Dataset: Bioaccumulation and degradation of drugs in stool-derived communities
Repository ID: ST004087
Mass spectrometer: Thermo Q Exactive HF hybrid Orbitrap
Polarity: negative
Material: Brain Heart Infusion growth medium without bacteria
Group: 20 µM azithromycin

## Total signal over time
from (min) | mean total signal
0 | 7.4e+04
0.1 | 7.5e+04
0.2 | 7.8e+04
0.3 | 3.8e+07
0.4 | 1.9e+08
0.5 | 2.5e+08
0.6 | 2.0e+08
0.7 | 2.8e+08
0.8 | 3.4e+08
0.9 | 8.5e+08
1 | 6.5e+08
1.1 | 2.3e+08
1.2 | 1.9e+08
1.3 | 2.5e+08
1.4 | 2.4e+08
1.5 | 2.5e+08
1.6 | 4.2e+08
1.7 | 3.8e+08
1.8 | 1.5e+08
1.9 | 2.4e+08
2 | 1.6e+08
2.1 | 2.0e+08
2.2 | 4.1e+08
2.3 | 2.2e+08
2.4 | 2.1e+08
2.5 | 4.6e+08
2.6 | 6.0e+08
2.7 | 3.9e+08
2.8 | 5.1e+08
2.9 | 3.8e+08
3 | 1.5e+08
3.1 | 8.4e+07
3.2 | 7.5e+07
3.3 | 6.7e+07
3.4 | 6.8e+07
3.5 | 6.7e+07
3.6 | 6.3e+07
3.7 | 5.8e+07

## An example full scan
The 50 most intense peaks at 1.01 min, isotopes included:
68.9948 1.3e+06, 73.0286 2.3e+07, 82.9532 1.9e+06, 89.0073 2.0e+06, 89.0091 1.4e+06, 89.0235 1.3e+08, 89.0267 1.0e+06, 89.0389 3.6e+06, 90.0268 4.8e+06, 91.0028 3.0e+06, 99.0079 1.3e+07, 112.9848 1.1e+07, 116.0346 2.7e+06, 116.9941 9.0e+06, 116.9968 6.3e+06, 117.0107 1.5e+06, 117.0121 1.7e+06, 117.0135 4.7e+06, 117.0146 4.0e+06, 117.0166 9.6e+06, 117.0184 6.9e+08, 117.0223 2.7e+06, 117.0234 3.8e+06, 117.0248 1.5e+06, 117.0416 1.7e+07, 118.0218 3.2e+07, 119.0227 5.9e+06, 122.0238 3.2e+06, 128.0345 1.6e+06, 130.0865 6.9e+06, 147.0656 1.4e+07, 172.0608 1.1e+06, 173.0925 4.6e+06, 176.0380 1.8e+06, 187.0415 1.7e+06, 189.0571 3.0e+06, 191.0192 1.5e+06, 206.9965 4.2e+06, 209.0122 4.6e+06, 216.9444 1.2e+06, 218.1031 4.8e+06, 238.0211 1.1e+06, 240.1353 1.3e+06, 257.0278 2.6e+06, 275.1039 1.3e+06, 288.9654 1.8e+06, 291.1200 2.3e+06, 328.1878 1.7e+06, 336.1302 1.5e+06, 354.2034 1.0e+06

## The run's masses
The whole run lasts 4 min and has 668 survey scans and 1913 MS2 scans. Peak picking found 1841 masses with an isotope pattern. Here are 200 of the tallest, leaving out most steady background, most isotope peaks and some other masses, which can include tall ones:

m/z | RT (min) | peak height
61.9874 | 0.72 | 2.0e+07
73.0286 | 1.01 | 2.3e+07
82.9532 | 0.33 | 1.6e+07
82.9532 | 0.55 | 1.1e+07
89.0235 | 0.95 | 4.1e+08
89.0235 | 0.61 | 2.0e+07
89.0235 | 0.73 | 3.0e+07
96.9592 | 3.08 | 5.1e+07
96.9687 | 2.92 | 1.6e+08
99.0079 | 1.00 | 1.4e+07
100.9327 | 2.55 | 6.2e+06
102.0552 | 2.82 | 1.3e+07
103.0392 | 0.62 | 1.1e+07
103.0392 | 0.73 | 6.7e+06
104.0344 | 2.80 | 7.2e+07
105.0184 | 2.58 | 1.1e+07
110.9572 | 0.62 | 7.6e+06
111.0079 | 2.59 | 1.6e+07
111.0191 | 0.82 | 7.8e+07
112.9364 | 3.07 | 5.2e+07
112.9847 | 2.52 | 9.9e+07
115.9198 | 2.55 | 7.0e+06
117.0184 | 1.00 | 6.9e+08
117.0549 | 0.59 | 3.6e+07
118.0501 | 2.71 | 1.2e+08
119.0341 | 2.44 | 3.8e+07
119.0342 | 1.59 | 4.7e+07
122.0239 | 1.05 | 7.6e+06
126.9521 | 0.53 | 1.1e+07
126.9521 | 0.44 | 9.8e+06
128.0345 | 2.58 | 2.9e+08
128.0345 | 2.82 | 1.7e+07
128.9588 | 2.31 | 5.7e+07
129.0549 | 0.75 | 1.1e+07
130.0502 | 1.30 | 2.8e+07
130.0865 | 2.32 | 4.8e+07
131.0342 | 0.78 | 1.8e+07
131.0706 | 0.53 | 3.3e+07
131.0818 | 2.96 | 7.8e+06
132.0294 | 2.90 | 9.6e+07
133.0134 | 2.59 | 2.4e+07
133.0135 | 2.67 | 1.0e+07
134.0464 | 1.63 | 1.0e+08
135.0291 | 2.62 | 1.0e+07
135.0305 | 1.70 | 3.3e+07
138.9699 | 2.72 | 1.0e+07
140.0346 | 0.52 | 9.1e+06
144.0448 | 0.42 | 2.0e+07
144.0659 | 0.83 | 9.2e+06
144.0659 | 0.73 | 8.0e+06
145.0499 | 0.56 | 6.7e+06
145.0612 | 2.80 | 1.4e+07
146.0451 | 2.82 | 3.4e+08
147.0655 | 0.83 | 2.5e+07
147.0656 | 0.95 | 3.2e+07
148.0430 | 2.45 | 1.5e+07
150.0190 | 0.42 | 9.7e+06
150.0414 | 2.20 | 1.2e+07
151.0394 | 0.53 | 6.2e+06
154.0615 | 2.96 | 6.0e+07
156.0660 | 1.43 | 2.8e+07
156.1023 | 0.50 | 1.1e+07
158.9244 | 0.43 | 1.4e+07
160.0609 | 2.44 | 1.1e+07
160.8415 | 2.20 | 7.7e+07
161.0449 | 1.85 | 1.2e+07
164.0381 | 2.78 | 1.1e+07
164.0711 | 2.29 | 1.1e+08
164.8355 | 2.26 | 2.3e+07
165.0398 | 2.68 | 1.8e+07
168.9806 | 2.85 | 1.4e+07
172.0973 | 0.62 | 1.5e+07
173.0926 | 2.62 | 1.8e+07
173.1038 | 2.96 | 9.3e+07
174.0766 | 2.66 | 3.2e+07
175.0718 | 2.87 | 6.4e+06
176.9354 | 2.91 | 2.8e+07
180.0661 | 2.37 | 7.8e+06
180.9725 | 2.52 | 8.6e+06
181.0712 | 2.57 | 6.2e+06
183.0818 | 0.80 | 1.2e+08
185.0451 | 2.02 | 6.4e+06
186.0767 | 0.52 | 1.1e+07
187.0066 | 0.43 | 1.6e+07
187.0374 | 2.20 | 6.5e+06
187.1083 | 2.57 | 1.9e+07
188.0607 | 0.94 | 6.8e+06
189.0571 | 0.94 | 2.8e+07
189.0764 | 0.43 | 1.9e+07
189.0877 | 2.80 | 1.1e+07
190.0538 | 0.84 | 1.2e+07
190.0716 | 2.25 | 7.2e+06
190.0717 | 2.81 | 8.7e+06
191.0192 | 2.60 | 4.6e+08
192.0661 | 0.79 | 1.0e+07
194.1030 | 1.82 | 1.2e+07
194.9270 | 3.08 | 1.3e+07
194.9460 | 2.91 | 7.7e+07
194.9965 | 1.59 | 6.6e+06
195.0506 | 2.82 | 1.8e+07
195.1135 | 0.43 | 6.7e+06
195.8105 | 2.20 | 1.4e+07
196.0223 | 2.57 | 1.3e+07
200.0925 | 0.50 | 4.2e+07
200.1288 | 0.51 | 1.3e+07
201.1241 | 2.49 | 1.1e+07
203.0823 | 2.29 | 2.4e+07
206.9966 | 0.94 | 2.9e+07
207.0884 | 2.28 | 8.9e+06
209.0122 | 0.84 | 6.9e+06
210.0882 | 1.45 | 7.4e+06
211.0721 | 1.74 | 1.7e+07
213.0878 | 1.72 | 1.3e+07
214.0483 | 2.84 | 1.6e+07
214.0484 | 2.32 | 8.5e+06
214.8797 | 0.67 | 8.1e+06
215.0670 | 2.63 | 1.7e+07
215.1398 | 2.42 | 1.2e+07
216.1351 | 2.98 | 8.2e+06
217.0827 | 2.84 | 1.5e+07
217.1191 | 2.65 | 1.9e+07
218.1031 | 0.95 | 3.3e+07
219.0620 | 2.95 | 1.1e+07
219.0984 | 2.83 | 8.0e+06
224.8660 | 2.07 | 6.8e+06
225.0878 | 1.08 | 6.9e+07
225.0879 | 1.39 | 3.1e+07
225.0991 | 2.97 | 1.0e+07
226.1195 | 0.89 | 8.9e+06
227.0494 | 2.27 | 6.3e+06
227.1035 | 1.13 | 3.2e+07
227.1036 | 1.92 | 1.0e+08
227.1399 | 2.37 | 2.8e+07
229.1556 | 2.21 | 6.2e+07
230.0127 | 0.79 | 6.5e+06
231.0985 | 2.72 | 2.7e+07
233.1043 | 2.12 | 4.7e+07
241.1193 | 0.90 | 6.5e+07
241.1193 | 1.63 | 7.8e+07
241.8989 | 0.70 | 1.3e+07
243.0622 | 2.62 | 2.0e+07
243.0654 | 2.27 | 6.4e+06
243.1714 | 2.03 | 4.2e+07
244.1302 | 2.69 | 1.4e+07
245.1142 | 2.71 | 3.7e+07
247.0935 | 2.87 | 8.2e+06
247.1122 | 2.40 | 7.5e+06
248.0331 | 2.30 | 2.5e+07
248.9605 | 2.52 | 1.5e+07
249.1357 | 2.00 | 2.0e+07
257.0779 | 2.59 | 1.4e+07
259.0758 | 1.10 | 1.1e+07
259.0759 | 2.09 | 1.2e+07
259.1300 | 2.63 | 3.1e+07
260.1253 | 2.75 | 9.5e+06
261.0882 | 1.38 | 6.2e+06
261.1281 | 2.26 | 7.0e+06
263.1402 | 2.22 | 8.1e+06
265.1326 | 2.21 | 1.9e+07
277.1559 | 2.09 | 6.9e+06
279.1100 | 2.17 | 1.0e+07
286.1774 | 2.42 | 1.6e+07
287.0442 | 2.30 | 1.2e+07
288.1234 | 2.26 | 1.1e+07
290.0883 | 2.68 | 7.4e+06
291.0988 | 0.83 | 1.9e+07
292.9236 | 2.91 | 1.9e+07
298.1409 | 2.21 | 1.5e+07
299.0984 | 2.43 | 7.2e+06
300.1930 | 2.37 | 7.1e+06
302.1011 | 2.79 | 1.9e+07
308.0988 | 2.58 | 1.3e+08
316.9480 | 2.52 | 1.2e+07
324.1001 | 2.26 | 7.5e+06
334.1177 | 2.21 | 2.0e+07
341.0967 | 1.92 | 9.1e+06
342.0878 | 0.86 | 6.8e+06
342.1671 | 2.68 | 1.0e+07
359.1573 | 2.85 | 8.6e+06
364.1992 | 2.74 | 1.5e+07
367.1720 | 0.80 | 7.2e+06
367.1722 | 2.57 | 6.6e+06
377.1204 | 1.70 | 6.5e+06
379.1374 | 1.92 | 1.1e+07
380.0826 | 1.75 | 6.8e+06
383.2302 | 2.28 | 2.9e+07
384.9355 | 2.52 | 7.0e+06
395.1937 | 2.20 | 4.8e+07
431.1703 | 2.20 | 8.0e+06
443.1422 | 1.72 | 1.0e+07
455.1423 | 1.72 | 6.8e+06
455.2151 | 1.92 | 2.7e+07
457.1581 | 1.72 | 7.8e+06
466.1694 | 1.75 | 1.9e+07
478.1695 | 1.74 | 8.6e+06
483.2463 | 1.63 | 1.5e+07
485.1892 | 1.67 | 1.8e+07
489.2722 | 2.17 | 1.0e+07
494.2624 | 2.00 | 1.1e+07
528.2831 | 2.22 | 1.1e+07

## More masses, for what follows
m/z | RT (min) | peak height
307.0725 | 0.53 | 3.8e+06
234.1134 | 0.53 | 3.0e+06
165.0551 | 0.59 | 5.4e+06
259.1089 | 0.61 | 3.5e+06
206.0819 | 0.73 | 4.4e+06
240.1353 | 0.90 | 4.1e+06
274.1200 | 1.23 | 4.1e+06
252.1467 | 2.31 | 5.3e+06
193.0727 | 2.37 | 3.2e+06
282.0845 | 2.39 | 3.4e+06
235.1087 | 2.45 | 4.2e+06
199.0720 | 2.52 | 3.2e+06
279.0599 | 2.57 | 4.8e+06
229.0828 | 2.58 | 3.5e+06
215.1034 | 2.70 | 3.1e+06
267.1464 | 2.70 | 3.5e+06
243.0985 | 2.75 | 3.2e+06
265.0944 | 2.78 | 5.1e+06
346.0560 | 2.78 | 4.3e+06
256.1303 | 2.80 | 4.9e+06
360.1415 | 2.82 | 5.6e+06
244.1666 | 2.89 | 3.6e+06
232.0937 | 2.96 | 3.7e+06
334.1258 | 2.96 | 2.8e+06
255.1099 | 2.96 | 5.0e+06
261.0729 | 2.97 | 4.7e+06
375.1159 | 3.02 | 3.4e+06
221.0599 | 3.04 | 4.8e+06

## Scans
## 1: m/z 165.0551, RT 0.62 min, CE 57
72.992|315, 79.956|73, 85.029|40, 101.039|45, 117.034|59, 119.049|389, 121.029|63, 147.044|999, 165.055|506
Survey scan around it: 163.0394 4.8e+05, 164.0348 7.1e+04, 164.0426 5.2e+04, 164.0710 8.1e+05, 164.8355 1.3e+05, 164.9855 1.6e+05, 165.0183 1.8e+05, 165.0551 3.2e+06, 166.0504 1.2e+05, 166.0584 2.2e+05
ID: Level 2: 3-phenyllactic acid | C9H10O3 | [M-H]- | c1cccc(CC(O)C(=O)O)c1.
Assigned peaks: 72.992 C2HO3- loss of C7H8; 101.039 C8H5- loss of CH2O2 + H2O; 117.034 C8H5O- loss of CH4O2; 119.049 C8H7O- loss of CH2O2; 147.044 C9H7O2- loss of H2O; 165.055 C9H9O3- precursor

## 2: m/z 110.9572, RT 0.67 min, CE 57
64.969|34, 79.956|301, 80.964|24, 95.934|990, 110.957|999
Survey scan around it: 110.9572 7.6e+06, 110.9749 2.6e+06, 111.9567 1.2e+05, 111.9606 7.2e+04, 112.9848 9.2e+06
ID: Tentatively (sulfanylsulfonyl)methane, CS(=O)(=O)S (CH4O2S2, [M-H]-). Estimated probability 0.53.
Possible structures for CH4O2S2 [M-H]- (probability): 0.53 (sulfanylsulfonyl)methane, CS(=O)(=O)S; 0.14 sulfinosulfanylmethane, CSS(=O)O; 0.33 something else

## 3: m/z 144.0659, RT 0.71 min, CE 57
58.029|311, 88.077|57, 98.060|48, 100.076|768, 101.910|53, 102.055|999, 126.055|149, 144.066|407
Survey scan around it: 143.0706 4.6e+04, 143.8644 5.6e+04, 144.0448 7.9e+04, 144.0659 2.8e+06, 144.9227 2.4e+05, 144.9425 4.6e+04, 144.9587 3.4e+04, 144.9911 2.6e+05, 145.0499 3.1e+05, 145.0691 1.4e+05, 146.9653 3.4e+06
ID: Level 2: 4-acetamidobutanoate | C6H11NO3 | [M-H]- | CC(O)=NCCCC(=O)O.
Assigned peaks: 58.029 C2H4NO- loss of C4H6O2; 98.060 C5H8NO- loss of CH2O2; 100.076 C5H10NO- loss of CO2; 102.055 C4H8NO2- loss of C2H2O; 126.055 C6H8NO2- loss of H2O; 144.066 C6H10NO3- precursor

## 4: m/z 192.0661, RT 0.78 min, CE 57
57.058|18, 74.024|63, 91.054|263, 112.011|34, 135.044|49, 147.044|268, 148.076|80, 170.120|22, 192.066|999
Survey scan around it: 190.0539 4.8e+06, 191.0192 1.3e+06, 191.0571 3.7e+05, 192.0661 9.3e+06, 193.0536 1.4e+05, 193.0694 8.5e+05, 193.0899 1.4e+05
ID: Likely N-Formyl-phenylalanine, O=CNC(Cc1ccccc1)C(=O)O (C10H11NO3, [M-H]-). Estimated probability 0.79.
Assigned peaks: 74.024 C2H4NO2- glycinate; 91.054 C7H7- from *Cc1ccccc1; 135.044 C8H7O2- loss of C2H3NO; 147.044 C9H7O2- loss of CH3NO; 148.076 C9H10NO- loss of CO2; 192.066 C10H10NO3- precursor
Possible structures for C10H11NO3 [M-H]- (probability): 0.79 N-Formyl-phenylalanine, O=CNC(Cc1ccccc1)C(=O)O; 0.21 something else

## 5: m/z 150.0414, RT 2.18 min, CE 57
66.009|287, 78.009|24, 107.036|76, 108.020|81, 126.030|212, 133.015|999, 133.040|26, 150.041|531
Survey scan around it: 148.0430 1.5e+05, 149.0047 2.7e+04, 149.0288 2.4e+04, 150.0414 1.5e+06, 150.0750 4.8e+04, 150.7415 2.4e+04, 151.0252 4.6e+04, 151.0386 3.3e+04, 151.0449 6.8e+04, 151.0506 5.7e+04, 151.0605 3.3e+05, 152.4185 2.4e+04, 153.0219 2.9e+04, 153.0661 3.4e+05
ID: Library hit: guanine; C5H5N5O; [M-H]-; N=c1nc(O)c2nc[nH]c2[nH]1.
Assigned peaks: 78.009 C3N3- loss of C2H4N2O; 107.036 C4H3N4- loss of HNCO; 108.020 C4H2N3O- loss of CH2N2; 150.041 C5H4N5O- precursor

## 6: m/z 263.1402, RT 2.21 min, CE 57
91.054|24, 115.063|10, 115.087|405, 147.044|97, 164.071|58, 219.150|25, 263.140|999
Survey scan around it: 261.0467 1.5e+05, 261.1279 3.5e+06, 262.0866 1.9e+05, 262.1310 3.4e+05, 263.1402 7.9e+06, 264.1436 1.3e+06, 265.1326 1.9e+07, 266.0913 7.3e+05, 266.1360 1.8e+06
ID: [M-H]- of Valylphenylalanine (C14H20N2O3); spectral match. O=C(O)C(Cc1ccccc1)NC(=O)C(N)C(C)C.
Assigned peaks: 91.054 C7H7- from *Cc1ccccc1; 115.087 C5H11N2O- from *NC(=O)C(N)C(C)C; 147.044 C9H7O2- from *C(Cc1ccccc1)C(=O)O; 164.071 C9H10NO2- from *NC(Cc1ccccc1)C(=O)O; 219.150 C13H19N2O- loss of CO2; 263.140 C14H19N2O3- precursor

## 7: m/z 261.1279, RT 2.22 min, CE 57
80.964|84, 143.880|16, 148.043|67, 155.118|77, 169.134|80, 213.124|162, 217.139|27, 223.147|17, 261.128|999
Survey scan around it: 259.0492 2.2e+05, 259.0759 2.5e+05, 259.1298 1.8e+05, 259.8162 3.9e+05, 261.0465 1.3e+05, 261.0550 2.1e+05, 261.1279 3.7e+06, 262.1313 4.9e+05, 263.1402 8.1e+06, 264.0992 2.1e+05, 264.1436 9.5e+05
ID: [M-H]- of C11H22N2O3S; a weak lead is Leu-met, CSCCC(NC(=O)C(N)CC(C)C)C(=O)O or something close to it. Estimated probability 0.54.
Assigned peaks: 80.964 HO3S-; 148.043 C5H10NO2S-; 155.118 C8H15N2O-; 169.134 C9H17N2O- loss of C2H4O2S; 213.124 C10H17N2O3- loss of CH4S; 217.139 C10H21N2OS- loss of CO2; 261.128 C11H21N2O3S- precursor
Possible structures for C11H22N2O3S [M-H]- (probability): 0.18 H-Ile-Met-OH, CCC(C)C(N)C(=O)NC(CCSC)C(=O)O; 0.18 Leu-met, CSCCC(NC(=O)C(N)CC(C)C)C(=O)O; 0.64 something else

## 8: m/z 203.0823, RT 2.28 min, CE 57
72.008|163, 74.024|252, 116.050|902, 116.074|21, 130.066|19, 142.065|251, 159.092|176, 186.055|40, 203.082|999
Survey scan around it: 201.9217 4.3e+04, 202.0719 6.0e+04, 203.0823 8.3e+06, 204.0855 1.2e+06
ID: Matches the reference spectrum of Tryptophan. Formula C11H12N2O2, ion [M-H]-, structure NC(Cc1c[nH]c2ccccc12)C(=O)O.
Assigned peaks: 72.008 C2H2NO2-; 74.024 C2H4NO2- glycinate; 116.050 C8H6N- from *c1c[nH]c2ccccc12; 130.066 C9H8N- from *Cc1c[nH]c2ccccc12; 142.065 C10H8N- loss of CH3NO2; 159.092 C10H11N2- loss of CO2; 186.055 C11H8NO2- loss of NH3; 203.082 C11H11N2O2- precursor

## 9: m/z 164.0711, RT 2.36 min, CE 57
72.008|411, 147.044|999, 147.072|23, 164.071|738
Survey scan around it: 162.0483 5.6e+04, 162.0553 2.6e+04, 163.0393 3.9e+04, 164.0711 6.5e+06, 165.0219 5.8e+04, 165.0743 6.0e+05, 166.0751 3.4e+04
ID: C9H11NO2, seen as [M-H]-; assigned to Phenylalanine, NC(Cc1ccccc1)C(=O)O. Estimated probability 0.94.
Assigned peaks: 72.008 C2H2NO2- loss of C7H8; 147.044 C9H7O2- loss of NH3; 164.071 C9H10NO2- precursor
Possible structures for C9H11NO2 [M-H]- (probability): 0.94 Phenylalanine, NC(Cc1ccccc1)C(=O)O; 0.06 something else

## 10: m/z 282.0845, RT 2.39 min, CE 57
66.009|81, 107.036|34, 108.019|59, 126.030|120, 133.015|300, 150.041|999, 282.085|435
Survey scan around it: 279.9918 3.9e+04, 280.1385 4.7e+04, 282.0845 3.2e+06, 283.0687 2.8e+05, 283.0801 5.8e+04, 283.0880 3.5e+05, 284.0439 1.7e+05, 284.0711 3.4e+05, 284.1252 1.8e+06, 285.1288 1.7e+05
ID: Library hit: Guanosine; C10H13N5O5; [M-H]-; Nc1nc(=O)c2ncn(C3OC(CO)C(O)C3O)c2[nH]1.
Assigned peaks: 108.019 C4H2N3O-; 126.030 C4H4N3O2-; 150.041 C5H4N5O- from *n1cnc2c(=O)nc(N)[nH]c21; 282.085 C10H12N5O5- precursor

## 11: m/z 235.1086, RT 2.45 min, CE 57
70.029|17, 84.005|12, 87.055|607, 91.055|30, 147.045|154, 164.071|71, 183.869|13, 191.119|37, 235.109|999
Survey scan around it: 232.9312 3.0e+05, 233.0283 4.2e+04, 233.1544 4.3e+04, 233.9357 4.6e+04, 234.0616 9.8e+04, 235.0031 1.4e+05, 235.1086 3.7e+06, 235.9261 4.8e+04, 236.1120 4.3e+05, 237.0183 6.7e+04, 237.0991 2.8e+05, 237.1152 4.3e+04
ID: Level 2: Ala-phe | C12H16N2O3 | [M-H]- | CC(N)C(=O)NC(Cc1ccccc1)C(=O)O.
Assigned peaks: 87.055 C3H7N2O-; 91.055 C7H7- from *Cc1ccccc1; 147.045 C9H7O2- from *C(Cc1ccccc1)C(=O)O; 164.071 C9H10NO2- from *NC(Cc1ccccc1)C(=O)O; 191.119 C11H15N2O- loss of CO2; 235.109 C12H15N2O3- precursor

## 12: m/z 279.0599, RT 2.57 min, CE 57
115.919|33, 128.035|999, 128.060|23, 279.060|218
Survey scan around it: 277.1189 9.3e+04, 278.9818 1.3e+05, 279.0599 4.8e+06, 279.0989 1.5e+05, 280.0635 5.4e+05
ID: [M+Na-2H]- of C10H14N2O6; a weak lead is PyroGlu-Glu, O=C(O)CCC(NC(=O)C1CCC(=O)N1)C(=O)O or something close to it. This ion alone may not settle the call. Estimated probability 0.65.
Assigned peaks: 128.035 C5H6NO3-; 279.060 C10H12N2NaO6- precursor

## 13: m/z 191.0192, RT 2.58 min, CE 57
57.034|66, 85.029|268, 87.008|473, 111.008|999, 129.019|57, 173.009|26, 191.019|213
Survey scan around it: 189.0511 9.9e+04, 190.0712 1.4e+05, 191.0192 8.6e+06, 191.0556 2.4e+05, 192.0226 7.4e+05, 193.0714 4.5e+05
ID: [M-H]- of Citric acid (C6H8O7); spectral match. O=C(O)CC(O)(CC(=O)O)C(=O)O.
Assigned peaks: 57.034 C3H5O-; 85.029 C4H5O2-; 87.008 C3H3O3-; 111.008 C5H3O3- loss of CH4O4; 129.019 C5H5O4- loss of CH2O3; 173.009 C6H5O6- loss of H2O; 191.019 C6H7O7- precursor

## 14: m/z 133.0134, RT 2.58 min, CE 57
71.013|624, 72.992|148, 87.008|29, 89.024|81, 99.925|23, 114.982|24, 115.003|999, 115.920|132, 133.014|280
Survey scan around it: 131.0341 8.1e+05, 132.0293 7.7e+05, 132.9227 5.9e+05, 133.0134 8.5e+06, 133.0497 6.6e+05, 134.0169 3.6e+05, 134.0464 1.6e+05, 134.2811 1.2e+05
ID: C4H6O5, seen as [M-H]-. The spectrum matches Malic acid, C(O)(CC(=O)O)C(=O)O (MSI level 2).
Assigned peaks: 71.013 C3H3O2- loss of CH2O3; 72.992 C2HO3- loss of C2H4O2; 87.008 C3H3O3- loss of CH2O2; 89.024 C3H5O3- loss of CO2; 115.003 C4H3O4- loss of H2O; 133.014 C4H5O5- precursor

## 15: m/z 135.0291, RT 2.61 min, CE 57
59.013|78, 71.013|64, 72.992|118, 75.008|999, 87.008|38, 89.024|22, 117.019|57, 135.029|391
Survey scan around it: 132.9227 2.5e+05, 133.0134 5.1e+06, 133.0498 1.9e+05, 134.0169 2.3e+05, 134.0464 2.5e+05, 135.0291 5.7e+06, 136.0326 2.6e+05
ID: C4H8O5, seen as [M-H]-. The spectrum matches Threonic acid, O=C(O)C(O)C(O)CO (MSI level 2).
Assigned peaks: 59.013 C2H3O2- acetate or sugar cross-ring ion; 71.013 C3H3O2- loss of CH2O2 + H2O; 72.992 C2HO3- loss of C2H6O2; 75.008 C2H3O3- loss of C2H4O2; 87.008 C3H3O3- loss of CH4O2; 89.024 C3H5O3- loss of CH2O2; 117.019 C4H5O4- loss of H2O; 135.029 C4H7O5- precursor

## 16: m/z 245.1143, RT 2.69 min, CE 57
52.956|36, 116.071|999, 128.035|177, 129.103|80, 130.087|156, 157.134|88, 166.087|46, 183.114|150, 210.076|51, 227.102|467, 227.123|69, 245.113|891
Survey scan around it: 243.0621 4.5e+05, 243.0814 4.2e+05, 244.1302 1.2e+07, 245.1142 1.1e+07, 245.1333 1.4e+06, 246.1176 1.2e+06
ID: [M-H]- of C10H18N2O5; a weak lead is Val-Glu, CC(C)C(N)C(=O)NC(CCC(=O)O)C(=O)O or something close to it. Estimated probability 0.54.
Assigned peaks: 116.071 C5H10NO2-; 128.035 C5H6NO3-; 129.103 C6H13N2O-; 130.087 C6H12NO2-; 157.134 C8H17N2O- loss of C2O4; 166.087 C9H12NO2- loss of CH5NO3; 183.114 C9H15N2O2- loss of CH2O3; 210.076 C10H12NO4- loss of H2O + NH3; 227.102 C10H15N2O4- loss of H2O; 245.113 C10H17N2O5- precursor

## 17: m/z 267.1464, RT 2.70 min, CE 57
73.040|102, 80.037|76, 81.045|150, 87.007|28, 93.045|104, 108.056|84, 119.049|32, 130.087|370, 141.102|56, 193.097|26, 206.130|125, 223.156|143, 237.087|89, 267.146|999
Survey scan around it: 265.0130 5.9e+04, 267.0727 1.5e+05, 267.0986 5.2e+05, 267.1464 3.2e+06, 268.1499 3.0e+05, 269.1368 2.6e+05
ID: [M-H]- of C12H20N4O3; a weak lead is Histidinyl-Leucine, CC(C)CC(NC(=O)C(N)Cc1c[nH]cn1)C(=O)O or something close to it. Estimated probability 0.58.
Assigned peaks: 73.040 C2H5N2O-; 81.045 C4H5N2-; 87.007 C3H3O3-; 93.045 C5H5N2-; 108.056 C5H6N3-; 119.049 C8H7O-; 130.087 C6H12NO2-; 141.102 C7H13N2O-; 193.097 C10H13N2O2- loss of C2H6N2O; 206.130 C11H16N3O- loss of CH3NO2; 223.156 C11H19N4O- loss of CO2; 267.146 C12H19N4O3- precursor
Possible structures for C12H20N4O3 [M-H]- (probability): 0.26 Histidinyl-Leucine, CC(C)CC(NC(=O)C(N)Cc1c[nH]cn1)C(=O)O; 0.16 Histidinyl-Isoleucine, CCC(C)C(NC(=O)C(N)Cc1c[nH]cn1)C(=O)O; 0.58 something else

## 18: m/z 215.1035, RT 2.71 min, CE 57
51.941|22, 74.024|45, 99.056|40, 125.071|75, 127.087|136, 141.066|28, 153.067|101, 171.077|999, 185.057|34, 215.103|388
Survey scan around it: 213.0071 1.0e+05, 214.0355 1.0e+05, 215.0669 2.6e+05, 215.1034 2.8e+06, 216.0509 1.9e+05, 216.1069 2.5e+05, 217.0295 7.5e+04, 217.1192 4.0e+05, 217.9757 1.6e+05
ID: [M-H]- of C9H16N2O4; probably prolylthreonine, CC(O)C(NC(=O)C1CCCN1)C(=O)O or a near isomer. Estimated probability 0.74.
Assigned peaks: 74.024 C2H4NO2-; 125.071 C6H9N2O- loss of C3H6O3; 127.087 C6H11N2O- loss of C3H4O3; 153.067 C7H9N2O2- loss of C2H6O2; 171.077 C7H11N2O3- loss of C2H4O; 215.103 C9H15N2O4- precursor

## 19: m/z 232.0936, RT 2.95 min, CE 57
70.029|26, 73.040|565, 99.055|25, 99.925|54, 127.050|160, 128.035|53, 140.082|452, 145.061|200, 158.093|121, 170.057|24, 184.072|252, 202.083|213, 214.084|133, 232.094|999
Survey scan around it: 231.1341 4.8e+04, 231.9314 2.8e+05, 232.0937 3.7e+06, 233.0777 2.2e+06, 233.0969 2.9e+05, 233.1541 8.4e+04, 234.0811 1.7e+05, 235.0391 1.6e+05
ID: [M-H]- of C8H15N3O5; a weak lead is Ser-Gln, NC(=O)CCC(NC(=O)C(N)CO)C(=O)O or something close to it. Estimated probability 0.70. Class: Carboxylic acids and derivatives.
Assigned peaks: 70.029 C3H4NO-; 73.040 C2H5N2O-; 99.055 C4H7N2O-; 127.050 C5H7N2O2-; 128.035 C5H6NO3-; 140.082 C6H10N3O- loss of C2H4O4; 145.061 C5H9N2O3- loss of C3H5NO2; 158.093 C6H12N3O2- loss of C2H2O3; 184.072 C7H10N3O3- loss of CH4O2; 202.083 C7H12N3O4- loss of CH2O; 214.084 C8H12N3O4- loss of H2O; 232.094 C8H14N3O5- precursor

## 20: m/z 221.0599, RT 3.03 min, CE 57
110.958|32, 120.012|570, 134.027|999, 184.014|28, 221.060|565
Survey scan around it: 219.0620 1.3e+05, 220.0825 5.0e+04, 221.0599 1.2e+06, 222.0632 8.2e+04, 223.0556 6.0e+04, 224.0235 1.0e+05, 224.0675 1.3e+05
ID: Tentatively Cystathionine, NC(CCSCC(N)C(=O)O)C(=O)O (C7H14N2O4S, [M-H]-). Estimated probability 0.56.
Assigned peaks: 120.012 C3H6NO2S-; 134.027 C4H8NO2S- loss of C3H5NO2; 221.060 C7H13N2O4S- precursor
Possible structures for C7H14N2O4S [M-H]- (probability): 0.56 Cystathionine, NC(CCSCC(N)C(=O)O)C(=O)O; 0.04 CC(SCC(N)C(=O)O)C(N)C(=O)O; 0.40 something else

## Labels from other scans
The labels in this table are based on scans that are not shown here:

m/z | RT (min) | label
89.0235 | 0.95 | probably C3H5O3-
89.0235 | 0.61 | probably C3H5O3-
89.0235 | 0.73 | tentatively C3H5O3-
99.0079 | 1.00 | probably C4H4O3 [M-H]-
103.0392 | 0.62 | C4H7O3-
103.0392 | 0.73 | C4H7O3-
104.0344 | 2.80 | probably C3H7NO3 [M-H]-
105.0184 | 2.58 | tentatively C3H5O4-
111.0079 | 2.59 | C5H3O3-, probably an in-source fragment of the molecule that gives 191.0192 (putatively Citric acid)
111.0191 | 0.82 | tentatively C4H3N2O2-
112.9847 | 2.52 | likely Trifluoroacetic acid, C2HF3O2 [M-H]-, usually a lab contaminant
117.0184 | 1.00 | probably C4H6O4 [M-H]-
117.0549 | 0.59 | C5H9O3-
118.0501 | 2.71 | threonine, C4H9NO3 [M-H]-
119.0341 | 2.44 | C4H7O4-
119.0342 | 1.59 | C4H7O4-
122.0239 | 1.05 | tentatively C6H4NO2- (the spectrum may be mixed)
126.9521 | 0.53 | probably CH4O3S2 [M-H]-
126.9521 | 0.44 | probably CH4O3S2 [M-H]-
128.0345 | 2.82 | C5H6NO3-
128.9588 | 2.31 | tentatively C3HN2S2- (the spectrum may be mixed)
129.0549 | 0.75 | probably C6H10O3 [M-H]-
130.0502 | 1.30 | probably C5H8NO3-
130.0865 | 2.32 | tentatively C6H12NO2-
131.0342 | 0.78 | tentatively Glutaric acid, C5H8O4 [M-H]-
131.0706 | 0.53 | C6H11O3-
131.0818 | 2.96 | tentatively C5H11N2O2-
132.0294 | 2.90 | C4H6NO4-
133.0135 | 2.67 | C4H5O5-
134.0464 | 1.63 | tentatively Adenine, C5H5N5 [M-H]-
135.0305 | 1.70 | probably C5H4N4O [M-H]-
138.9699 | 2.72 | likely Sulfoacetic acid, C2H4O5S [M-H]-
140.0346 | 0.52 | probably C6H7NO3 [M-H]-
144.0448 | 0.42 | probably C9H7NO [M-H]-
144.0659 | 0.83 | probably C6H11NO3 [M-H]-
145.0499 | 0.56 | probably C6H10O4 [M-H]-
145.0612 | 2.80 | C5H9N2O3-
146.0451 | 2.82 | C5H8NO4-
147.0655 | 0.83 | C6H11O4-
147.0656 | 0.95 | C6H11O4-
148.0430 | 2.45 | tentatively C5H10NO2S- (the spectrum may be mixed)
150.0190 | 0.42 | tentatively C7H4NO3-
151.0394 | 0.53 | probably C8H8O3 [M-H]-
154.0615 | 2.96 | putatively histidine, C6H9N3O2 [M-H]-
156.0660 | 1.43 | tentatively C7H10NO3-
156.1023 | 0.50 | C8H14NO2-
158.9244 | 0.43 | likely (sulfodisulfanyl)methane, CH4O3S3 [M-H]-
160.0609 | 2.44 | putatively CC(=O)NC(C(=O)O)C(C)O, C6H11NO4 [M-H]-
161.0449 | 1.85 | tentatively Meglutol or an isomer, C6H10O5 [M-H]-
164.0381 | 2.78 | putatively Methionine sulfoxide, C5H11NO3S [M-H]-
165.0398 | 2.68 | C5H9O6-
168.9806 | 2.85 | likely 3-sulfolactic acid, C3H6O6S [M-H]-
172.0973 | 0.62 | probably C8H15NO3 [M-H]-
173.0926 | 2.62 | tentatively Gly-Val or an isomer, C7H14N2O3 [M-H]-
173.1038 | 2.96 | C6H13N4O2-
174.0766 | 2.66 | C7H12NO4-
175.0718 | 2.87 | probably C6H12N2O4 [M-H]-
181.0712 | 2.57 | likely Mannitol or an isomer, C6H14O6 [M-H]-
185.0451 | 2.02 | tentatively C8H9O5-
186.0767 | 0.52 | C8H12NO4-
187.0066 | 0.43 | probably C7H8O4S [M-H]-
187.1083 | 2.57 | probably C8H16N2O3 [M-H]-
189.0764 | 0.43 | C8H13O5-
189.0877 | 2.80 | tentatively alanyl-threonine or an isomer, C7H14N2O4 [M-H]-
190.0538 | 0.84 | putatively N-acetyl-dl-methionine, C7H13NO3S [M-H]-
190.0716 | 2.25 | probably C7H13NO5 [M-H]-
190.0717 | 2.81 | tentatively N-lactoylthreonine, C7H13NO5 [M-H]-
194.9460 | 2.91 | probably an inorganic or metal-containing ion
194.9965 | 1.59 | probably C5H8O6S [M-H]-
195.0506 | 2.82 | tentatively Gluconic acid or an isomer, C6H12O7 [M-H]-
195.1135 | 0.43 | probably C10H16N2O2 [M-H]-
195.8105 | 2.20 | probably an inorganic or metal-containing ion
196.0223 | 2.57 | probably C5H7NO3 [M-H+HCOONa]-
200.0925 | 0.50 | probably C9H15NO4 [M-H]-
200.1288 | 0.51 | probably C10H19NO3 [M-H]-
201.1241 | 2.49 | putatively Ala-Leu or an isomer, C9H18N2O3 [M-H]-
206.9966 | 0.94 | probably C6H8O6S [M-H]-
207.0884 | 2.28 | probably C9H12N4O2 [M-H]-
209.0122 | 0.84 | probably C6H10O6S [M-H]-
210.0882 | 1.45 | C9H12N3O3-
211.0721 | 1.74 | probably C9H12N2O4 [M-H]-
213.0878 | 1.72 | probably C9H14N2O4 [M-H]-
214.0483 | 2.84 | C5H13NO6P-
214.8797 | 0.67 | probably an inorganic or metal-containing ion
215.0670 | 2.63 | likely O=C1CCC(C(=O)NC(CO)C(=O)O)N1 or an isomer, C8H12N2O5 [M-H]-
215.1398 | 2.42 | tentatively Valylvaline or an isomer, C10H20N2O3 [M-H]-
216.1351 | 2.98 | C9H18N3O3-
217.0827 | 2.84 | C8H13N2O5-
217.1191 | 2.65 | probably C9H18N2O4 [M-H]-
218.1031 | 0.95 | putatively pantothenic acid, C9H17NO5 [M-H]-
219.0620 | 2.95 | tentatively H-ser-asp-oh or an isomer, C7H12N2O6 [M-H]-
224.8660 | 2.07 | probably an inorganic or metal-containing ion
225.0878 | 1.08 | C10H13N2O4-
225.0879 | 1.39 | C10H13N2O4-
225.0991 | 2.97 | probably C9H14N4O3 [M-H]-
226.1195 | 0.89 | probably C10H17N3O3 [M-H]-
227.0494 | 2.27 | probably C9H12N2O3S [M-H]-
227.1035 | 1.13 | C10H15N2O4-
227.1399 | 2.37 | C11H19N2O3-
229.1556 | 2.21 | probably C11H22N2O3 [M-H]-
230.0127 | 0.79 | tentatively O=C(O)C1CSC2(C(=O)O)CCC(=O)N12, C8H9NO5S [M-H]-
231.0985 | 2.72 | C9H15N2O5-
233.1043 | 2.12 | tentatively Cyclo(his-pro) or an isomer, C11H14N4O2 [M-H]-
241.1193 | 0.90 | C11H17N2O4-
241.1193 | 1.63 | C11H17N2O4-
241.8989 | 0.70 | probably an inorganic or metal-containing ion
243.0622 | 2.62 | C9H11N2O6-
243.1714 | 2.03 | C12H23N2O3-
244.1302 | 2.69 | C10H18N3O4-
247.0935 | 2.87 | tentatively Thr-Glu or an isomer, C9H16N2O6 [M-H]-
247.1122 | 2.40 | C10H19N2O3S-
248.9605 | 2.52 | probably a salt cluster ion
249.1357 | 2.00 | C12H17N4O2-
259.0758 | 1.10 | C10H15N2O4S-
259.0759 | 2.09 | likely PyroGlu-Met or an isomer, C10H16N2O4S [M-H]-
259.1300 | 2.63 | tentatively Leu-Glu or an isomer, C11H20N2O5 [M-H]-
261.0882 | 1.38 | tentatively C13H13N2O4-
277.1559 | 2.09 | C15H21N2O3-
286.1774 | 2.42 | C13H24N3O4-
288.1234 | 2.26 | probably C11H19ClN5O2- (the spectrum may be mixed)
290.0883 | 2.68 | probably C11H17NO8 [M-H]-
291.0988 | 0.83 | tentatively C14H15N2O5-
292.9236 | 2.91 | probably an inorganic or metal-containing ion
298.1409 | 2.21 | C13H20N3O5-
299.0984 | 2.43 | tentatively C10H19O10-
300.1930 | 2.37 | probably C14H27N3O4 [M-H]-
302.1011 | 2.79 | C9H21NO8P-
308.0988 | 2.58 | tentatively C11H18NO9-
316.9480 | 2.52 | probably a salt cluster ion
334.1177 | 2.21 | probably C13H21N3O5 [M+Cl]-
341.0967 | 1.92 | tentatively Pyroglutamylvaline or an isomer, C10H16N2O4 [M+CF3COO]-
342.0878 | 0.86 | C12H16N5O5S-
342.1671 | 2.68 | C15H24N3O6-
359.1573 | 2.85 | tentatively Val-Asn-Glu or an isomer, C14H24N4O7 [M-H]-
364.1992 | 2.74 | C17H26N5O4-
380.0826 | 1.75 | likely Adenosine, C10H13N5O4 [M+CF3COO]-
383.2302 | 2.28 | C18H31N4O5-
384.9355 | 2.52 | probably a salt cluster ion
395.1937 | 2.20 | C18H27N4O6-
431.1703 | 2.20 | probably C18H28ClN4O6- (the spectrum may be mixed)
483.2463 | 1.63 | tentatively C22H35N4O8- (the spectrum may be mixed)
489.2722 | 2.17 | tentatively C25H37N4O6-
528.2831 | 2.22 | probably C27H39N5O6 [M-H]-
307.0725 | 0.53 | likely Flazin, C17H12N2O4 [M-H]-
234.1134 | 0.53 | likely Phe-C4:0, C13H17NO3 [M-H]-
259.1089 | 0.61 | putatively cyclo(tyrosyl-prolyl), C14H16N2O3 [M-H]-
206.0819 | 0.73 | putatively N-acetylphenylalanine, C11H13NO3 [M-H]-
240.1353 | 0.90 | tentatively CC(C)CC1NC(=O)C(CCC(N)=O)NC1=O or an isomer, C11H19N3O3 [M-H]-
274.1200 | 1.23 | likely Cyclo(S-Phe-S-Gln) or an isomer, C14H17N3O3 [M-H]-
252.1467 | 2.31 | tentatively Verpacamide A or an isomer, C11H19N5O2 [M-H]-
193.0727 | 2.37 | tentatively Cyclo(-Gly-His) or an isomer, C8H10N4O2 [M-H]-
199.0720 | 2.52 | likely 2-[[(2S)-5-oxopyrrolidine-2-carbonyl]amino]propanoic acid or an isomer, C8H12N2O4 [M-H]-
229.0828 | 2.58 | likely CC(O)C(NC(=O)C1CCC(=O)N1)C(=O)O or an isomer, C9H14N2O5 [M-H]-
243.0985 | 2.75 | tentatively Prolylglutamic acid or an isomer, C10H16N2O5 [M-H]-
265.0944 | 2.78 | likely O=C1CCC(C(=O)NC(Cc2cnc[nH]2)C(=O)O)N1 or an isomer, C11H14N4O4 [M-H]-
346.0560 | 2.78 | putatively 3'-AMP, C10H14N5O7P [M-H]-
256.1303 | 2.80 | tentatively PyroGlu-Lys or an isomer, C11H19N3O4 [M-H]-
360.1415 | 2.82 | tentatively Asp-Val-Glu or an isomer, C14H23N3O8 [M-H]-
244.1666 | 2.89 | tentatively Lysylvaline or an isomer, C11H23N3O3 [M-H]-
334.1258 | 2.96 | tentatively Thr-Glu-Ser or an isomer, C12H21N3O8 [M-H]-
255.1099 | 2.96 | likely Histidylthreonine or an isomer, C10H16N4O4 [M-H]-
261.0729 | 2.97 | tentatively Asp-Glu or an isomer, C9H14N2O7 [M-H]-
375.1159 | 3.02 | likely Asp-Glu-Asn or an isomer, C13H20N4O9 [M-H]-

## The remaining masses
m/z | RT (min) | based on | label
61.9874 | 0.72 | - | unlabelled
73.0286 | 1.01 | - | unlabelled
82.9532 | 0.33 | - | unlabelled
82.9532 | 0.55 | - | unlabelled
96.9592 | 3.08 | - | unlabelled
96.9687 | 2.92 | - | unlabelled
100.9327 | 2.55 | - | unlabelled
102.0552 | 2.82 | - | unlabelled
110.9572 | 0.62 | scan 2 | tentatively (sulfanylsulfonyl)methane, CH4O2S2 [M-H]-
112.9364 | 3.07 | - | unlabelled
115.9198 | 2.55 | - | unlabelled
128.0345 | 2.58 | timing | probably [M-H]- of the molecule that gives 196.0223 (C5H7NO3)
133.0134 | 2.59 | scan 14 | putatively Malic acid, C4H6O5 [M-H]-
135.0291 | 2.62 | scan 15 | putatively Threonic acid, C4H8O5 [M-H]-
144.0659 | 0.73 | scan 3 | putatively 4-acetamidobutanoate, C6H11NO3 [M-H]-
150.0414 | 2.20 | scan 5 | putatively guanine, C5H5N5O [M-H]-
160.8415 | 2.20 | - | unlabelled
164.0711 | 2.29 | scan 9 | Phenylalanine, C9H11NO2 [M-H]-
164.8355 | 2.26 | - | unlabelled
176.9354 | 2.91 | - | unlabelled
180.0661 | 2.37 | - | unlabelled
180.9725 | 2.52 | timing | probably [M-H+HCOONa]- of the molecule that gives 112.9847 (likely Trifluoroacetic acid), usually a lab contaminant
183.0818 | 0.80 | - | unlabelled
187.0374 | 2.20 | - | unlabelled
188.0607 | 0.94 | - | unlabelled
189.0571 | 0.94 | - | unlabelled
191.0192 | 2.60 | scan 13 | putatively Citric acid, C6H8O7 [M-H]-
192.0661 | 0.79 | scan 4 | likely N-Formyl-phenylalanine, C10H11NO3 [M-H]-
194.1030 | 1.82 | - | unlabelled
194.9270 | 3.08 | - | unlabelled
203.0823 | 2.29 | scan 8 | putatively Tryptophan, C11H12N2O2 [M-H]-
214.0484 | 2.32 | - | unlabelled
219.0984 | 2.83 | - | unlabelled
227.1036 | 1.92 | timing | probably [M-H]- of the molecule that gives 341.0967 (tentatively Pyroglutamylvaline or an isomer)
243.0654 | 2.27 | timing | probably [M+Cl]- of the molecule that gives 207.0884 (C9H12N4O2)
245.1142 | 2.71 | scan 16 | tentatively Val-Glu or an isomer, C10H18N2O5 [M-H]-
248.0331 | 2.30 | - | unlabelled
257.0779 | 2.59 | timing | probably [M-H]- of the molecule that gives 279.0599 (tentatively PyroGlu-Glu or an isomer)
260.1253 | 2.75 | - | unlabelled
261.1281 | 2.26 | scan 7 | tentatively Leu-met or an isomer, C11H22N2O3S [M-H]-
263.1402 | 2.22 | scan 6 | putatively Valylphenylalanine, C14H20N2O3 [M-H]-
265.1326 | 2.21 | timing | probably [M+Cl]- of the molecule that gives 229.1556 (C11H22N2O3)
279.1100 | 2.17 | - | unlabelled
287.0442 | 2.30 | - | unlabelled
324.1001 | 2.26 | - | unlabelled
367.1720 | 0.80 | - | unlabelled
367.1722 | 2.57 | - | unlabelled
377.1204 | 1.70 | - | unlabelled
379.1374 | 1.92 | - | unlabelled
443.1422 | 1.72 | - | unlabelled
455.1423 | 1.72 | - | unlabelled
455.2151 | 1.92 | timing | probably [2M-H]- of the molecule that gives 341.0967 (tentatively Pyroglutamylvaline or an isomer)
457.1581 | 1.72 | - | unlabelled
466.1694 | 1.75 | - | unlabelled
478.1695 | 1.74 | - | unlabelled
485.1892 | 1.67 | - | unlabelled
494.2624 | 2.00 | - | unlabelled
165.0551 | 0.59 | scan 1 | putatively 3-phenyllactic acid, C9H10O3 [M-H]-
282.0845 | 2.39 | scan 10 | putatively Guanosine, C10H13N5O5 [M-H]-
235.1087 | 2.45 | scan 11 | putatively Ala-phe, C12H16N2O3 [M-H]-
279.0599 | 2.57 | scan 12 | tentatively PyroGlu-Glu or an isomer, C10H14N2O6 [M+Na-2H]-
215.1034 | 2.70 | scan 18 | likely prolylthreonine or an isomer, C9H16N2O4 [M-H]-
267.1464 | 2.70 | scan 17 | tentatively Histidinyl-Leucine or an isomer, C12H20N4O3 [M-H]-
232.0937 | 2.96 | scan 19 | tentatively Ser-Gln or an isomer, C8H15N3O5 [M-H]-
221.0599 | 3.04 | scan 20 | tentatively Cystathionine, C7H14N2O4S [M-H]-

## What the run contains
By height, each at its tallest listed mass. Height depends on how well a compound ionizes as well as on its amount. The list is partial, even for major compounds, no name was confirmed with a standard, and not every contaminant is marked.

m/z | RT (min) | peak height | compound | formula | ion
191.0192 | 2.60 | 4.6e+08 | putatively Citric acid | C6H8O7 | [M-H]-
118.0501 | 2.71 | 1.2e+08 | threonine | C4H9NO3 | [M-H]-
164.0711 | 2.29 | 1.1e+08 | Phenylalanine | C9H11NO2 | [M-H]-
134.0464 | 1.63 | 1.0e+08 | tentatively Adenine | C5H5N5 | [M-H]-
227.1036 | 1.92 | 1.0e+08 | tentatively Pyroglutamylvaline or an isomer | C10H16N2O4 | probably [M-H]-
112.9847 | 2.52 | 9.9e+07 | likely Trifluoroacetic acid, usually a lab contaminant | C2HF3O2 | [M-H]-
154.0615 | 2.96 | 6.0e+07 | putatively histidine | C6H9N3O2 | [M-H]-
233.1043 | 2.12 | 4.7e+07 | tentatively Cyclo(his-pro) or an isomer | C11H14N4O2 | [M-H]-
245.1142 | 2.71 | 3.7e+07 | tentatively Val-Glu or an isomer | C10H18N2O5 | [M-H]-
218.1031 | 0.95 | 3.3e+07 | putatively pantothenic acid | C9H17NO5 | [M-H]-
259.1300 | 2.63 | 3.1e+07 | tentatively Leu-Glu or an isomer | C11H20N2O5 | [M-H]-
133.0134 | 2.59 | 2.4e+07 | putatively Malic acid | C4H6O5 | [M-H]-
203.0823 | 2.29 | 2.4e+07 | putatively Tryptophan | C11H12N2O2 | [M-H]-
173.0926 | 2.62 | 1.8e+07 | tentatively Gly-Val or an isomer | C7H14N2O3 | [M-H]-
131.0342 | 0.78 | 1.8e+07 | tentatively Glutaric acid | C5H8O4 | [M-H]-
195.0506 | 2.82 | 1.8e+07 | tentatively Gluconic acid or an isomer | C6H12O7 | [M-H]-
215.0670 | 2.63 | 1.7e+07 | likely O=C1CCC(C(=O)NC(CO)C(=O)O)N1 or an isomer | C8H12N2O5 | [M-H]-
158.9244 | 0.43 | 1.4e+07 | likely (sulfodisulfanyl)methane | CH4O3S3 | [M-H]-
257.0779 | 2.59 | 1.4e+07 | tentatively PyroGlu-Glu or an isomer | C10H14N2O6 | probably [M-H]-
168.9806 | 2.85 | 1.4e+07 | likely 3-sulfolactic acid | C3H6O6S | [M-H]-
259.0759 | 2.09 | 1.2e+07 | likely PyroGlu-Met or an isomer | C10H16N2O4S | [M-H]-
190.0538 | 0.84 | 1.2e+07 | putatively N-acetyl-dl-methionine | C7H13NO3S | [M-H]-
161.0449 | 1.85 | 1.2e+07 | tentatively Meglutol or an isomer | C6H10O5 | [M-H]-
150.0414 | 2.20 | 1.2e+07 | putatively guanine | C5H5N5O | [M-H]-
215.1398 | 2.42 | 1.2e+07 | tentatively Valylvaline or an isomer | C10H20N2O3 | [M-H]-
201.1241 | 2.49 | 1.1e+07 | putatively Ala-Leu or an isomer | C9H18N2O3 | [M-H]-
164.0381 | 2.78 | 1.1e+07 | putatively Methionine sulfoxide | C5H11NO3S | [M-H]-
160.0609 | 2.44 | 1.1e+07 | putatively CC(=O)NC(C(=O)O)C(C)O | C6H11NO4 | [M-H]-
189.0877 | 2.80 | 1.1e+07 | tentatively alanyl-threonine or an isomer | C7H14N2O4 | [M-H]-
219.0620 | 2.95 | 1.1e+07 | tentatively H-ser-asp-oh or an isomer | C7H12N2O6 | [M-H]-
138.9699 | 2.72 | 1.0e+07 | likely Sulfoacetic acid | C2H4O5S | [M-H]-
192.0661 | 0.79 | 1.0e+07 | likely N-Formyl-phenylalanine | C10H11NO3 | [M-H]-
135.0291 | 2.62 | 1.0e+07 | putatively Threonic acid | C4H8O5 | [M-H]-
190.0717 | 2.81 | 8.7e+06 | tentatively N-lactoylthreonine | C7H13NO5 | [M-H]-
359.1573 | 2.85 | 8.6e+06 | tentatively Val-Asn-Glu or an isomer | C14H24N4O7 | [M-H]-
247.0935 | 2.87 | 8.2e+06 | tentatively Thr-Glu or an isomer | C9H16N2O6 | [M-H]-
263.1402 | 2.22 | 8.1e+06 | putatively Valylphenylalanine | C14H20N2O3 | [M-H]-
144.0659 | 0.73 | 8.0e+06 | putatively 4-acetamidobutanoate | C6H11NO3 | [M-H]-
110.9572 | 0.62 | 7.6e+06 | tentatively (sulfanylsulfonyl)methane | CH4O2S2 | [M-H]-
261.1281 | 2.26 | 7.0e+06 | tentatively Leu-met or an isomer | C11H22N2O3S | [M-H]-
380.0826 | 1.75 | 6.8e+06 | likely Adenosine | C10H13N5O4 | [M+CF3COO]-
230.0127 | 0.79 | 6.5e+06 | tentatively O=C(O)C1CSC2(C(=O)O)CCC(=O)N12 | C8H9NO5S | [M-H]-
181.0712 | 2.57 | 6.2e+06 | likely Mannitol or an isomer | C6H14O6 | [M-H]-
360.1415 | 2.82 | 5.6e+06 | tentatively Asp-Val-Glu or an isomer | C14H23N3O8 | [M-H]-
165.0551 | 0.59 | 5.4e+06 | putatively 3-phenyllactic acid | C9H10O3 | [M-H]-
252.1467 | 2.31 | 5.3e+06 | tentatively Verpacamide A or an isomer | C11H19N5O2 | [M-H]-
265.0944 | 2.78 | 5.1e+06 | likely O=C1CCC(C(=O)NC(Cc2cnc[nH]2)C(=O)O)N1 or an isomer | C11H14N4O4 | [M-H]-
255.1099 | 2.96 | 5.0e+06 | likely Histidylthreonine or an isomer | C10H16N4O4 | [M-H]-
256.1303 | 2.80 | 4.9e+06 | tentatively PyroGlu-Lys or an isomer | C11H19N3O4 | [M-H]-
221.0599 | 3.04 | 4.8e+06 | tentatively Cystathionine | C7H14N2O4S | [M-H]-
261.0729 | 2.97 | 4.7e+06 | tentatively Asp-Glu or an isomer | C9H14N2O7 | [M-H]-
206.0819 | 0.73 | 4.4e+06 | putatively N-acetylphenylalanine | C11H13NO3 | [M-H]-
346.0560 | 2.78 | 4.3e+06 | putatively 3'-AMP | C10H14N5O7P | [M-H]-
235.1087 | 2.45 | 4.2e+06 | putatively Ala-phe | C12H16N2O3 | [M-H]-
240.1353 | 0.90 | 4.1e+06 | tentatively CC(C)CC1NC(=O)C(CCC(N)=O)NC1=O or an isomer | C11H19N3O3 | [M-H]-
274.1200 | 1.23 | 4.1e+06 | likely Cyclo(S-Phe-S-Gln) or an isomer | C14H17N3O3 | [M-H]-
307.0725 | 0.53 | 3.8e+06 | likely Flazin | C17H12N2O4 | [M-H]-
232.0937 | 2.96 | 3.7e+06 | tentatively Ser-Gln or an isomer | C8H15N3O5 | [M-H]-
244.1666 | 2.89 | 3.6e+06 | tentatively Lysylvaline or an isomer | C11H23N3O3 | [M-H]-
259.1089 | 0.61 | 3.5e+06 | putatively cyclo(tyrosyl-prolyl) | C14H16N2O3 | [M-H]-
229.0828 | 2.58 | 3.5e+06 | likely CC(O)C(NC(=O)C1CCC(=O)N1)C(=O)O or an isomer | C9H14N2O5 | [M-H]-
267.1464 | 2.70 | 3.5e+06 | tentatively Histidinyl-Leucine or an isomer | C12H20N4O3 | [M-H]-
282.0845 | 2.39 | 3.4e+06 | putatively Guanosine | C10H13N5O5 | [M-H]-
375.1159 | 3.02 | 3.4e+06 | likely Asp-Glu-Asn or an isomer | C13H20N4O9 | [M-H]-
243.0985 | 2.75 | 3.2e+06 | tentatively Prolylglutamic acid or an isomer | C10H16N2O5 | [M-H]-
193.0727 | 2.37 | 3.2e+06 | tentatively Cyclo(-Gly-His) or an isomer | C8H10N4O2 | [M-H]-
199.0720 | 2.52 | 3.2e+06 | likely 2-[[(2S)-5-oxopyrrolidine-2-carbonyl]amino]propanoic acid or an isomer | C8H12N2O4 | [M-H]-
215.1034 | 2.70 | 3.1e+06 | likely prolylthreonine or an isomer | C9H16N2O4 | [M-H]-
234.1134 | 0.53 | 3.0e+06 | likely Phe-C4:0 | C13H17NO3 | [M-H]-
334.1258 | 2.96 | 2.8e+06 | tentatively Thr-Glu-Ser or an isomer | C12H21N3O8 | [M-H]-